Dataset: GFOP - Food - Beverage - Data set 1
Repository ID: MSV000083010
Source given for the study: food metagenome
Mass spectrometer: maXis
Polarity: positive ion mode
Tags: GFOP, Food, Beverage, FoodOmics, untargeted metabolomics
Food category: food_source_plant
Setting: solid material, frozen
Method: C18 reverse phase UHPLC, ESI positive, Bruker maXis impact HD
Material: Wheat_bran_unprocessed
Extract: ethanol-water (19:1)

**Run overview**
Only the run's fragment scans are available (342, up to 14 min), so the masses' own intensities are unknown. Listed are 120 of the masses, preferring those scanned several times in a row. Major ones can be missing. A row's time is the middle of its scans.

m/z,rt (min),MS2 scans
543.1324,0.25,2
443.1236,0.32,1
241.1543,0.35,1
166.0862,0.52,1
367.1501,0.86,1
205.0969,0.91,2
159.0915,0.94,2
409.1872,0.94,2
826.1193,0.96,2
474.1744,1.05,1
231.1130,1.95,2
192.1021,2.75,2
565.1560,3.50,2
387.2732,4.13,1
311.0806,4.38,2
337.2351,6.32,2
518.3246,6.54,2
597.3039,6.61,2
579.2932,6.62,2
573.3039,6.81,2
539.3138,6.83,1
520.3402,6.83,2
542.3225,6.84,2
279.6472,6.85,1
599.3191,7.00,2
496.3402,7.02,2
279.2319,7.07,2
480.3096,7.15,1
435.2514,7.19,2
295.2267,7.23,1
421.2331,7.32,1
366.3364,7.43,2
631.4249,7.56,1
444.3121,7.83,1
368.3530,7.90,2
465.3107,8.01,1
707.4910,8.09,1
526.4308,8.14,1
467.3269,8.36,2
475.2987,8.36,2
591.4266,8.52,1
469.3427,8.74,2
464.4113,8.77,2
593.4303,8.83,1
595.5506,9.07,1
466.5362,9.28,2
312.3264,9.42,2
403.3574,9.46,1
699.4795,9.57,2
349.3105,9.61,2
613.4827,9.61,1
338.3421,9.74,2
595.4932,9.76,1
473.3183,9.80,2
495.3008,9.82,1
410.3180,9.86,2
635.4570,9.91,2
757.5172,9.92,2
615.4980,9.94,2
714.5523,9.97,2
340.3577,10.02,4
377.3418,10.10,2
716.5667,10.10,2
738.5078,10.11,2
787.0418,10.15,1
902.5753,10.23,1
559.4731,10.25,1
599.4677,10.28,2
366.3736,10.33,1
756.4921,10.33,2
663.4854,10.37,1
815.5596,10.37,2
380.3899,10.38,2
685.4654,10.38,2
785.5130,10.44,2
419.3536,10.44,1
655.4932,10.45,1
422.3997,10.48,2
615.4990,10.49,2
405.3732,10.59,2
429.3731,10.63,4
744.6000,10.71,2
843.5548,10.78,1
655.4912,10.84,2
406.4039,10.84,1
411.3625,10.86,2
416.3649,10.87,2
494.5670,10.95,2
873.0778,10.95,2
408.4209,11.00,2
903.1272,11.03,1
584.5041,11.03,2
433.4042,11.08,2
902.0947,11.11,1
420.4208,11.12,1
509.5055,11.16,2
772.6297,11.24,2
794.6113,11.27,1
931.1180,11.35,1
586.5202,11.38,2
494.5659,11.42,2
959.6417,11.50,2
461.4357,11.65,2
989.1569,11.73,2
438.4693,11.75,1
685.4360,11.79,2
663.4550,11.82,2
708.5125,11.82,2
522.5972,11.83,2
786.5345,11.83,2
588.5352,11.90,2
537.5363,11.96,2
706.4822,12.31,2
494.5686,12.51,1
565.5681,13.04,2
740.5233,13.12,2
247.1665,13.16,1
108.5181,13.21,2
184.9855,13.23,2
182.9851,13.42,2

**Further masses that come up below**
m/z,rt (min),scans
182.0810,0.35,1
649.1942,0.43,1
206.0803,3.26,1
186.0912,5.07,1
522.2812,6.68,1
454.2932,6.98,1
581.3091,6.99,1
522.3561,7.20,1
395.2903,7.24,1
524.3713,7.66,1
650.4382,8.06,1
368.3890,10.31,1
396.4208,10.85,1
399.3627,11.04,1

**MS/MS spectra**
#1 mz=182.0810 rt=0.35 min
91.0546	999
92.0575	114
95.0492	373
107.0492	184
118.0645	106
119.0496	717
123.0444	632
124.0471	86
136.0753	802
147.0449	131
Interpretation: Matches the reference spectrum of Tyrosine. Formula C9H11NO3, ion [M+H]+, structure O=C(O)C(N)Cc1ccc(O)cc1. Compound class: Carboxylic acids and derivatives.
Peaks:
- 91.0546: C7H7+ benzyl/tropylium
- 95.0492: C6H7O+
- 107.0492: C7H7O+ hydroxybenzyl
- 118.0645: C8H8N+
- 119.0496: C8H7O+
- 123.0444: C7H7O2+
- 136.0753: C8H10NO+ tyrosine immonium
- 147.0449: C9H7O2+

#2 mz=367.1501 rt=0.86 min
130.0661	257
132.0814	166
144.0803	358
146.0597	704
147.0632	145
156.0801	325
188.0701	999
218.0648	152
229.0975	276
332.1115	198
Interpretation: [M+H]+ of C17H22N2O7. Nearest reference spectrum 1-beta-D-Glucopyranosyl-L-tryptophan, NC(Cc1cn(C2OC(CO)C(O)C(O)C2O)c2ccccc12)C(=O)O; the fit is partial, so an isomer is as likely. (Nucleosides, nucleotides, and analogues > Nucleoside and nucleotide analogues).
Peaks:
- 130.0661: C9H8N+
- 132.0814: C9H10N+
- 144.0803: C10H10N+
- 146.0597: C9H8NO+
- 156.0801: C11H10N+
- 188.0701: C11H10NO2+
- 229.0975: C13H13N2O2+

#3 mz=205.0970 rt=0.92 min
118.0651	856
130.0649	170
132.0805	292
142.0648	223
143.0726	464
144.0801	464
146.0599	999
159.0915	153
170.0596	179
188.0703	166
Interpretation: Neutral formula C11H12N2O2 ([M+H]+); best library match Tryptophan, SMILES NC(Cc1c[nH]c2ccccc12)C(=O)O. Class: Organoheterocyclic compounds / Indoles and derivatives.
Peaks:
- 118.0651: C8H8N+
- 130.0649: C9H8N+ indolylmethyl (quinolinium)
- 132.0805: C9H10N+
- 142.0648: C10H8N+
- 143.0726: C10H9N+•
- 144.0801: C10H10N+
- 146.0599: C9H8NO+
- 159.0915: C10H11N2+ tryptophan immonium
- 170.0596: C11H8NO+
- 188.0703: C11H10NO2+

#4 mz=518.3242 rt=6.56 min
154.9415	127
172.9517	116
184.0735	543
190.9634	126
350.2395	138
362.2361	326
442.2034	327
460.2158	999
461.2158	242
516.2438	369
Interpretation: Level 3: LPC 18:3 | C26H48NO7P | [M+H]+.
Peaks:
- 172.9517: C4NO5P+•
- 184.0735: C5H15NO4P+

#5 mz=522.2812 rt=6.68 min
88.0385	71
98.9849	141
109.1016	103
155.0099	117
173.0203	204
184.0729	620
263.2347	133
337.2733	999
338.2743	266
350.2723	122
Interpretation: Likely the lipid LPS 18:2 (C24H44NO9P, [M+H]+). (p = 0.71).
Peaks:
- 88.0385: C3H6NO2+
- 98.9849: H4O4P+
- 109.1016: C8H13+
- 155.0099: C3H8O5P+
- 173.0203: C3H10O6P+
- 184.0729: C5H15NO4P+
- 337.2733: C21H37O3+

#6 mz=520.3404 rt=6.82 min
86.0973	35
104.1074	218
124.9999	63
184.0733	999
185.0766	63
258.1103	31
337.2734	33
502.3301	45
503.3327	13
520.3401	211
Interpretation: lysophosphatidylcholine; LPC 18:2; C26H50NO7P; [M+H]+.
Peaks:
- 104.1074: C5H14NO+
- 124.9999: C2H6O4P+
- 184.0733: C5H15NO4P+
- 502.3301: C26H49NO6P+
- 520.3401: C26H51NO7P+ (precursor)

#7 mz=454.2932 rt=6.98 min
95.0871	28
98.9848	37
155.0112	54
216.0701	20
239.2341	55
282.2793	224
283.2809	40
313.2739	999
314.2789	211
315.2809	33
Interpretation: LPE 16:0, C21H44NO7P, [M+H]+; lysophosphatidylethanolamine by its class-specific fragments.
Peaks:
- 155.0112: C3H8O5P+
- 282.2793: C18H36NO+
- 313.2739: C19H37O3+

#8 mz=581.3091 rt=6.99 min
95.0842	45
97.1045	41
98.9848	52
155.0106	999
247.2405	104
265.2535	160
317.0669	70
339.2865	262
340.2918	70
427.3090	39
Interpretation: Tentatively the lipid LPI 18:1 (C27H51O12P, [M+H-H2O]+). This ion alone may not settle the call. (p = 0.57).
Peaks:
- 98.9848: H4O4P+
- 155.0106: C3H8O5P+
- 265.2535: C18H33O+

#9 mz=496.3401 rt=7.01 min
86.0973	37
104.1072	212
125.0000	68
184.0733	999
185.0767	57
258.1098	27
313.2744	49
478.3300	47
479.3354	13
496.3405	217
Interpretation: Lipid: LPC 16:0 (C24H50NO7P, [M+H]+).
Peaks:
- 104.1072: C5H14NO+
- 125.0000: C2H6O4P+
- 184.0733: C5H15NO4P+
- 313.2744: C19H37O3+
- 478.3300: C24H49NO6P+
- 496.3405: C24H51NO7P+ (precursor)

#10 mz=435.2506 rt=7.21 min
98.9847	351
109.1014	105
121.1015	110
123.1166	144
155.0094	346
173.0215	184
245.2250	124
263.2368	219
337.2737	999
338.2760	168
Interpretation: Tentatively the lipid LPA 18:2 (C21H39O7P, [M+H]+). (p = 0.58).
Peaks:
- 98.9847: H4O4P+
- 109.1014: C8H13+
- 121.1015: C9H13+
- 123.1166: C9H15+
- 173.0215: C3H10O6P+
- 263.2368: C18H31O+
- 337.2737: C21H37O3+

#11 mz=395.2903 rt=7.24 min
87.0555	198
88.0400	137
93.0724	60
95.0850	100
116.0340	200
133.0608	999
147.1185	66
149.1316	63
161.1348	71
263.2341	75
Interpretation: C22H38N2O4, [M+H]+: FA 18:2 amide of asparagine or an isomer (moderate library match). Belongs to N-acyl amide.
Peaks:
- 87.0555: C3H7N2O+
- 88.0400: C3H6NO2+
- 95.0850: C7H11+
- 116.0340: C4H6NO3+
- 133.0608: C4H9N2O3+
- 263.2341: C13H31N2O3+

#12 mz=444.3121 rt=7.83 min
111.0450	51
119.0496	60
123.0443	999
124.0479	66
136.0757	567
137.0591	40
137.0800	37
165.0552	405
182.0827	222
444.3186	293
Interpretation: C27H41NO4, [M+H]+: FA 18:2 amide of tyrosine or an isomer (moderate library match). Belongs to N-acyl amide.
Peaks:
- 119.0496: C8H7O+
- 123.0443: C7H7O2+
- 136.0757: C8H10NO+
- 165.0552: C9H9O3+

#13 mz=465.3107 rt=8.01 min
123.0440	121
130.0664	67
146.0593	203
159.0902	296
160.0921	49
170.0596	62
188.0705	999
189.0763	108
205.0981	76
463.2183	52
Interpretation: C29H40N2O3, seen as [M+H]+: FA 18:3 amide of tryptophan. (N-acyl amide).
Peaks:
- 146.0593: C9H8NO+
- 170.0596: C11H8NO+
- 188.0705: C11H10NO2+
- 205.0981: C11H13N2O2+

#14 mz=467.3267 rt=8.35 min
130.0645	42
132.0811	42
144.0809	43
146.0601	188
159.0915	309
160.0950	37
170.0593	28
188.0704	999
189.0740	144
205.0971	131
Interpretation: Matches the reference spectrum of FA 18:2 amide of tryptophan: C29H42N2O3, ion [M+H]+. (N-acyl amide).
Peaks:
- 130.0645: C9H8N+
- 132.0811: C9H10N+
- 144.0809: C10H10N+
- 146.0601: C9H8NO+
- 159.0915: C10H11N2+
- 188.0704: C11H10NO2+
- 205.0971: C11H13N2O2+

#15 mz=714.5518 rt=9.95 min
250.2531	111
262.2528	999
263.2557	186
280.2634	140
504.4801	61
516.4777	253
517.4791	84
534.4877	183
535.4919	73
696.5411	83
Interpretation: Tentatively the lipid HexCer 34:2;O3 (C40H75NO9, [M+H]+). (p = 0.53).
Peaks:
- 250.2531: C17H32N+
- 262.2528: C18H32N+
- 280.2634: C18H34NO+
- 504.4801: C33H62NO2+
- 516.4777: C34H62NO2+
- 534.4877: C34H64NO3+
- 696.5411: C40H74NO8+

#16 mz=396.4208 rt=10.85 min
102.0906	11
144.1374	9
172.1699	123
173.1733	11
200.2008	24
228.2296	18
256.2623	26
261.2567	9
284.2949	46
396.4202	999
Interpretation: Tentatively 16-methyl-N-octylheptadecanamide, CCCCCCCCNC(=O)CCCCCCCCCCCCCCC(C)C or a related isomer (C26H53NO, [M+H]+). This scan alone may not settle the call. (p = 0.52).
Peaks:
- 102.0906: C5H12NO+
- 172.1699: C10H22NO+
- 200.2008: C12H26NO+
- 284.2949: C18H38NO+
- 396.4202: C26H54NO+ (precursor)

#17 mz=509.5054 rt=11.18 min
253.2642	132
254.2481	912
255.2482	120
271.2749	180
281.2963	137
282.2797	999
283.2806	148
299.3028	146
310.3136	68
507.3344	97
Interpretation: Tentatively N-[2-(tetradecanoylamino)ethyl]hexadecanamide, CCCCCCCCCCCCCCCC(=O)NCCNC(=O)CCCCCCCCCCCCC or a related isomer (C32H64N2O2, [M+H]+). (p = 0.50). Class: Fatty Acyls.
Peaks:
- 253.2642: C16H33N2+
- 254.2481: C16H32NO+
- 271.2749: C16H35N2O+
- 281.2963: C18H37N2+
- 282.2797: C18H36NO+

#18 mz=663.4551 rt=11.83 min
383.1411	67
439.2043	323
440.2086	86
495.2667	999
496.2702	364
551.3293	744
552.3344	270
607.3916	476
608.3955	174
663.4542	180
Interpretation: C42H63O4P, seen as [M+H]+. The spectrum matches Tris(2,4-di-tert-butylphenyl)phosphate, CC(C)(C)c1ccc(OP(=O)(Oc2ccc(C(C)(C)C)cc2C(C)(C)C)Oc2ccc(C(C)(C)C)cc2C(C)(C)C)c(C(C)(C)C)c1 (MSI level 2). Class: Organic phosphoric acids and derivatives.
Peaks:
- 383.1411: C22H24O4P+
- 439.2043: C26H32O4P+
- 495.2667: C30H40O4P+
- 551.3293: C34H48O4P+
- 607.3916: C38H56O4P+
- 663.4542: C42H64O4P+ (precursor)

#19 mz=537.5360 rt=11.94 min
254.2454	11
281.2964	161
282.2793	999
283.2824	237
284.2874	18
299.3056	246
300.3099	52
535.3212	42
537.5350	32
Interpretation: Tentatively N-[2-(hexadecanoylamino)ethyl]hexadecanamide, CCCCCCCCCCCCCCCC(=O)NCCNC(=O)CCCCCCCCCCCCCCC or a related isomer (C34H68N2O2, [M+H]+). (p = 0.68). Class: Fatty Acyls.
Peaks:
- 281.2964: C18H37N2+
- 282.2793: C18H36NO+
- 299.3056: C18H39N2O+
- 537.5350: C34H69N2O2+ (precursor)

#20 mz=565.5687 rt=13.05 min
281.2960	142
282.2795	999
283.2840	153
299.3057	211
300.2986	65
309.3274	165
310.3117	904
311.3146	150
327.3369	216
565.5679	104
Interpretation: Tentatively N-[2-(hexadecanoylamino)ethyl]octadecanamide, CCCCCCCCCCCCCCCCCC(=O)NCCNC(=O)CCCCCCCCCCCCCCC or a related isomer (C36H72N2O2, [M+H]+). (p = 0.64). Class: Fatty Acyls.
Peaks:
- 281.2960: C18H37N2+
- 282.2795: C18H36NO+
- 299.3057: C18H39N2O+
- 309.3274: C20H41N2+
- 310.3117: C20H40NO+
- 327.3369: C20H43N2O+
- 565.5679: C36H73N2O2+ (precursor)

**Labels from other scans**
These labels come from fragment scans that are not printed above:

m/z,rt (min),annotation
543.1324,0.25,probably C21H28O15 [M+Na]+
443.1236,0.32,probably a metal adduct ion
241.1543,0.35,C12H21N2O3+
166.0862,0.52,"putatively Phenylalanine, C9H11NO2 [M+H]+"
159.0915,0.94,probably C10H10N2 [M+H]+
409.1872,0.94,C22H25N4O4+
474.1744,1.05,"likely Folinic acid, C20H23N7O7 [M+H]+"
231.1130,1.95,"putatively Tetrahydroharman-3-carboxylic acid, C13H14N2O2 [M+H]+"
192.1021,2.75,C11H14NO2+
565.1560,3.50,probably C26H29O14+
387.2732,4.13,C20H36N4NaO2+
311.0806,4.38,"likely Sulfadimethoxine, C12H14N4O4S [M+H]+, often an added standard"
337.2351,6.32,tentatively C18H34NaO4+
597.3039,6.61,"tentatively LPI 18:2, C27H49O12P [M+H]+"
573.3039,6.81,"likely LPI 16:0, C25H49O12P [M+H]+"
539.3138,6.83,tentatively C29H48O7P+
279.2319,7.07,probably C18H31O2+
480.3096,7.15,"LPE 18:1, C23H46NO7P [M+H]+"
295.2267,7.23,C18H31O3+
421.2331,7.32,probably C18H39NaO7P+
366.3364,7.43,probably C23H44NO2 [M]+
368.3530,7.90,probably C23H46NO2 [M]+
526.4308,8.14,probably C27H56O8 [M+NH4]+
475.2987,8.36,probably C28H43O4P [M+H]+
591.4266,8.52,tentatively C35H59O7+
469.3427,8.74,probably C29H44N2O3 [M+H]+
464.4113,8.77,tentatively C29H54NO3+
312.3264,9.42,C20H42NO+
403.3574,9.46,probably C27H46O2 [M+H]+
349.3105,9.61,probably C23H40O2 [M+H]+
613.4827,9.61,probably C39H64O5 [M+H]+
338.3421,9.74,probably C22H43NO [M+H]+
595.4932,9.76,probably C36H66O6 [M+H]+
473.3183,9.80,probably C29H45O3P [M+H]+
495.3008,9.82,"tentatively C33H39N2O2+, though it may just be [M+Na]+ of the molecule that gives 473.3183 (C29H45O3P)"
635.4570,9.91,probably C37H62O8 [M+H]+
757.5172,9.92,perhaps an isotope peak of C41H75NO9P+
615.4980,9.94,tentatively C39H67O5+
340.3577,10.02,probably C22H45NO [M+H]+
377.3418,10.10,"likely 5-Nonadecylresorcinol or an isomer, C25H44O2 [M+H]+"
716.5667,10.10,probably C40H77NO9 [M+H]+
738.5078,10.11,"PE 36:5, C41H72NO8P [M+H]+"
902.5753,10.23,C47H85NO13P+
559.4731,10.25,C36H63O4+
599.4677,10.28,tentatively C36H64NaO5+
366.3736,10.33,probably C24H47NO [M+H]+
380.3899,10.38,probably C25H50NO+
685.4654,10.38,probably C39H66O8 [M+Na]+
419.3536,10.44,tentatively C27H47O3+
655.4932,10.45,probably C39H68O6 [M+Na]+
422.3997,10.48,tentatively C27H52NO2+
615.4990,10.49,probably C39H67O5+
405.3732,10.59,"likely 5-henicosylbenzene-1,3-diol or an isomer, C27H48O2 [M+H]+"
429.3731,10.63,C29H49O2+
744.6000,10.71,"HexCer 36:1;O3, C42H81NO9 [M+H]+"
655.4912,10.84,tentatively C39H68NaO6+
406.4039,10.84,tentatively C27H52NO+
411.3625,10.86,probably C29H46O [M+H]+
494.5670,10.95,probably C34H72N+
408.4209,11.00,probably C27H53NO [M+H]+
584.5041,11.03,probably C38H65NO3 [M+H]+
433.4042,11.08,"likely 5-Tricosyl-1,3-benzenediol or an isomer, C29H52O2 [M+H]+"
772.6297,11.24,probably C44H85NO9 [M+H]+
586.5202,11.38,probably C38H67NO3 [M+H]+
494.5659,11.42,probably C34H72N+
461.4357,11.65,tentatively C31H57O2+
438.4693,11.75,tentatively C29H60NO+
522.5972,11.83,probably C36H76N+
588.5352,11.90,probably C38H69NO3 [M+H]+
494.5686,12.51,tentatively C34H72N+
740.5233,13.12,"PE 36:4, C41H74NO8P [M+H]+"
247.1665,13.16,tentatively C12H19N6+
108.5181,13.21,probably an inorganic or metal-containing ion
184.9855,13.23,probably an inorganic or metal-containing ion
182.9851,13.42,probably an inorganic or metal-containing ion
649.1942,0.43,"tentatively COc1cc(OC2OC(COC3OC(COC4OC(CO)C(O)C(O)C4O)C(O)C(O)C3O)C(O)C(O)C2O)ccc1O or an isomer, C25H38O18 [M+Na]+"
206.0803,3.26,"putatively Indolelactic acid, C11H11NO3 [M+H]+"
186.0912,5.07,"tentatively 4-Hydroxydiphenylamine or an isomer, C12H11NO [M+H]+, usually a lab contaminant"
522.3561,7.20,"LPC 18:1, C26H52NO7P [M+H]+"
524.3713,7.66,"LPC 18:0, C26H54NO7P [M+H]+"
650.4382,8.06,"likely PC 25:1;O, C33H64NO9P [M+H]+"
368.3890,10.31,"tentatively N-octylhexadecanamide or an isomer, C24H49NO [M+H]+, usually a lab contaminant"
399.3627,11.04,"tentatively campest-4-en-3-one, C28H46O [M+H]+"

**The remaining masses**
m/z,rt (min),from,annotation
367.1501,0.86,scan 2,"tentatively 1-beta-D-Glucopyranosyl-L-tryptophan or an isomer, C17H22N2O7 [M+H]+"
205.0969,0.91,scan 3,"putatively Tryptophan, C11H12N2O2 [M+H]+"
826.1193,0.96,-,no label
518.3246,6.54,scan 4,"LPC 18:3, C26H48NO7P [M+H]+"
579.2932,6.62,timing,probably [M+H-H2O]+ of the molecule that gives 597.3039 (tentatively LPI 18:2)
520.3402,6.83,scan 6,"LPC 18:2, C26H50NO7P [M+H]+"
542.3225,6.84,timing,probably [M+Na]+ of the molecule that gives 520.3402 (LPC 18:2)
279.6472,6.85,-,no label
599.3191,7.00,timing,probably [M+H]+ of the molecule that gives 581.3091 (tentatively LPI 18:1)
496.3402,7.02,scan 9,"LPC 16:0, C24H50NO7P [M+H]+"
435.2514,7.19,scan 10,"tentatively LPA 18:2, C21H39O7P [M+H]+"
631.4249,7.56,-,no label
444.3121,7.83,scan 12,"tentatively FA 18:2 amide of tyrosine or an isomer, C27H41NO4 [M+H]+"
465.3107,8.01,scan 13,"putatively FA 18:3 amide of tryptophan, C29H40N2O3 [M+H]+"
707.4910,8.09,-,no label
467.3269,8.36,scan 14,"putatively FA 18:2 amide of tryptophan, C29H42N2O3 [M+H]+"
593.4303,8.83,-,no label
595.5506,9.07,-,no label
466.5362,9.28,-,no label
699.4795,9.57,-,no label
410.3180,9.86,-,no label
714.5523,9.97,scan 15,"tentatively HexCer 34:2;O3, C40H75NO9 [M+H]+"
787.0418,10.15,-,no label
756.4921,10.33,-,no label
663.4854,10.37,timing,probably [M+H]+ of the molecule that gives 685.4654 (C39H66O8)
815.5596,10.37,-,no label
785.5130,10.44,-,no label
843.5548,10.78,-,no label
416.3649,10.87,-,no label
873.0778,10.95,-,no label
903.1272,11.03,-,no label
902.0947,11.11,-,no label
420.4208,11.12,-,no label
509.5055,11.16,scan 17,"tentatively N-[2-(tetradecanoylamino)ethyl]hexadecanamide or an isomer, C32H64N2O2 [M+H]+, usually a lab contaminant"
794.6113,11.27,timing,probably [M+Na]+ of the molecule that gives 772.6297 (C44H85NO9)
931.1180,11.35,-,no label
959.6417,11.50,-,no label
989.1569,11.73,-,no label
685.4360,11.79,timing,"probably [M+Na]+ of the molecule that gives 663.4550 (putatively Tris(2,4-di-tert-butylphenyl)phosphate), usually a lab contaminant"
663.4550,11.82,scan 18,"putatively Tris(2,4-di-tert-butylphenyl)phosphate, C42H63O4P [M+H]+, usually a lab contaminant"
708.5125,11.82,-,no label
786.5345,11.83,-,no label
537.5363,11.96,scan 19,"tentatively N-[2-(hexadecanoylamino)ethyl]hexadecanamide or an isomer, C34H68N2O2 [M+H]+, usually a lab contaminant"
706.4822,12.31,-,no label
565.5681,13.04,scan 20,"tentatively N-[2-(hexadecanoylamino)ethyl]octadecanamide or an isomer, C36H72N2O2 [M+H]+, usually a lab contaminant"
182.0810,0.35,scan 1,"putatively Tyrosine, C9H11NO3 [M+H]+"
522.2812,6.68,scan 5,"likely LPS 18:2, C24H44NO9P [M+H]+"
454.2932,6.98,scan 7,"LPE 16:0, C21H44NO7P [M+H]+"
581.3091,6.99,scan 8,"tentatively LPI 18:1, C27H51O12P [M+H-H2O]+"
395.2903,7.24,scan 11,"tentatively FA 18:2 amide of asparagine or an isomer, C22H38N2O4 [M+H]+"
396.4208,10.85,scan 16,"tentatively 16-methyl-N-octylheptadecanamide or an isomer, C26H53NO [M+H]+"

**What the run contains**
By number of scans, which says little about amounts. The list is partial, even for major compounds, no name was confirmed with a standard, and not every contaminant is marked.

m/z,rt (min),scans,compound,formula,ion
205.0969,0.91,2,putatively Tryptophan,C11H12N2O2,[M+H]+
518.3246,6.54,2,LPC 18:3,C26H48NO7P,[M+H]+
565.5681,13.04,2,"tentatively N-[2-(hexadecanoylamino)ethyl]octadecanamide or an isomer, usually a lab contaminant",C36H72N2O2,[M+H]+
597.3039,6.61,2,tentatively LPI 18:2,C27H49O12P,[M+H]+
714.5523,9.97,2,tentatively HexCer 34:2;O3,C40H75NO9,[M+H]+
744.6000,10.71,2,HexCer 36:1;O3,C42H81NO9,[M+H]+
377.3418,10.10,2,likely 5-Nonadecylresorcinol or an isomer,C25H44O2,[M+H]+
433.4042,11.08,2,"likely 5-Tricosyl-1,3-benzenediol or an isomer",C29H52O2,[M+H]+
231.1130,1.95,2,putatively Tetrahydroharman-3-carboxylic acid,C13H14N2O2,[M+H]+
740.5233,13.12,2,PE 36:4,C41H74NO8P,[M+H]+
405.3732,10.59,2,"likely 5-henicosylbenzene-1,3-diol or an isomer",C27H48O2,[M+H]+
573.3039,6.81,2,likely LPI 16:0,C25H49O12P,[M+H]+
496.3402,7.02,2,LPC 16:0,C24H50NO7P,[M+H]+
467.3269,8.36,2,putatively FA 18:2 amide of tryptophan,C29H42N2O3,[M+H]+
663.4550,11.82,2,"putatively Tris(2,4-di-tert-butylphenyl)phosphate, usually a lab contaminant",C42H63O4P,[M+H]+
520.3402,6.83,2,LPC 18:2,C26H50NO7P,[M+H]+
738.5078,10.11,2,PE 36:5,C41H72NO8P,[M+H]+
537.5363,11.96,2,"tentatively N-[2-(hexadecanoylamino)ethyl]hexadecanamide or an isomer, usually a lab contaminant",C34H68N2O2,[M+H]+
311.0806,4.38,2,"likely Sulfadimethoxine, often an added standard",C12H14N4O4S,[M+H]+
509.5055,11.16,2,"tentatively N-[2-(tetradecanoylamino)ethyl]hexadecanamide or an isomer, usually a lab contaminant",C32H64N2O2,[M+H]+
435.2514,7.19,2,tentatively LPA 18:2,C21H39O7P,[M+H]+
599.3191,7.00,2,tentatively LPI 18:1,C27H51O12P,probably [M+H]+
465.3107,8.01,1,putatively FA 18:3 amide of tryptophan,C29H40N2O3,[M+H]+
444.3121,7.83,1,tentatively FA 18:2 amide of tyrosine or an isomer,C27H41NO4,[M+H]+
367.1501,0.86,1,tentatively 1-beta-D-Glucopyranosyl-L-tryptophan or an isomer,C17H22N2O7,[M+H]+
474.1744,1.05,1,likely Folinic acid,C20H23N7O7,[M+H]+
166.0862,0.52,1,putatively Phenylalanine,C9H11NO2,[M+H]+
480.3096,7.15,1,LPE 18:1,C23H46NO7P,[M+H]+
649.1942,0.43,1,tentatively COc1cc(OC2OC(COC3OC(COC4OC(CO)C(O)C(O)C4O)C(O)C(O)C3O)C(O)C(O)C2O)ccc1O or an isomer,C25H38O18,[M+Na]+
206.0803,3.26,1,putatively Indolelactic acid,C11H11NO3,[M+H]+
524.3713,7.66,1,LPC 18:0,C26H54NO7P,[M+H]+
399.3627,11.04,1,tentatively campest-4-en-3-one,C28H46O,[M+H]+
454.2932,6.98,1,LPE 16:0,C21H44NO7P,[M+H]+
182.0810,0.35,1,putatively Tyrosine,C9H11NO3,[M+H]+
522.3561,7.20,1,LPC 18:1,C26H52NO7P,[M+H]+
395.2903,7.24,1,tentatively FA 18:2 amide of asparagine or an isomer,C22H38N2O4,[M+H]+
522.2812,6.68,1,likely LPS 18:2,C24H44NO9P,[M+H]+
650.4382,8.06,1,likely PC 25:1;O,C33H64NO9P,[M+H]+
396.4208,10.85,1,tentatively 16-methyl-N-octylheptadecanamide or an isomer,C26H53NO,[M+H]+
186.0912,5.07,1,"tentatively 4-Hydroxydiphenylamine or an isomer, usually a lab contaminant",C12H11NO,[M+H]+
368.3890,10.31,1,"tentatively N-octylhexadecanamide or an isomer, usually a lab contaminant",C24H49NO,[M+H]+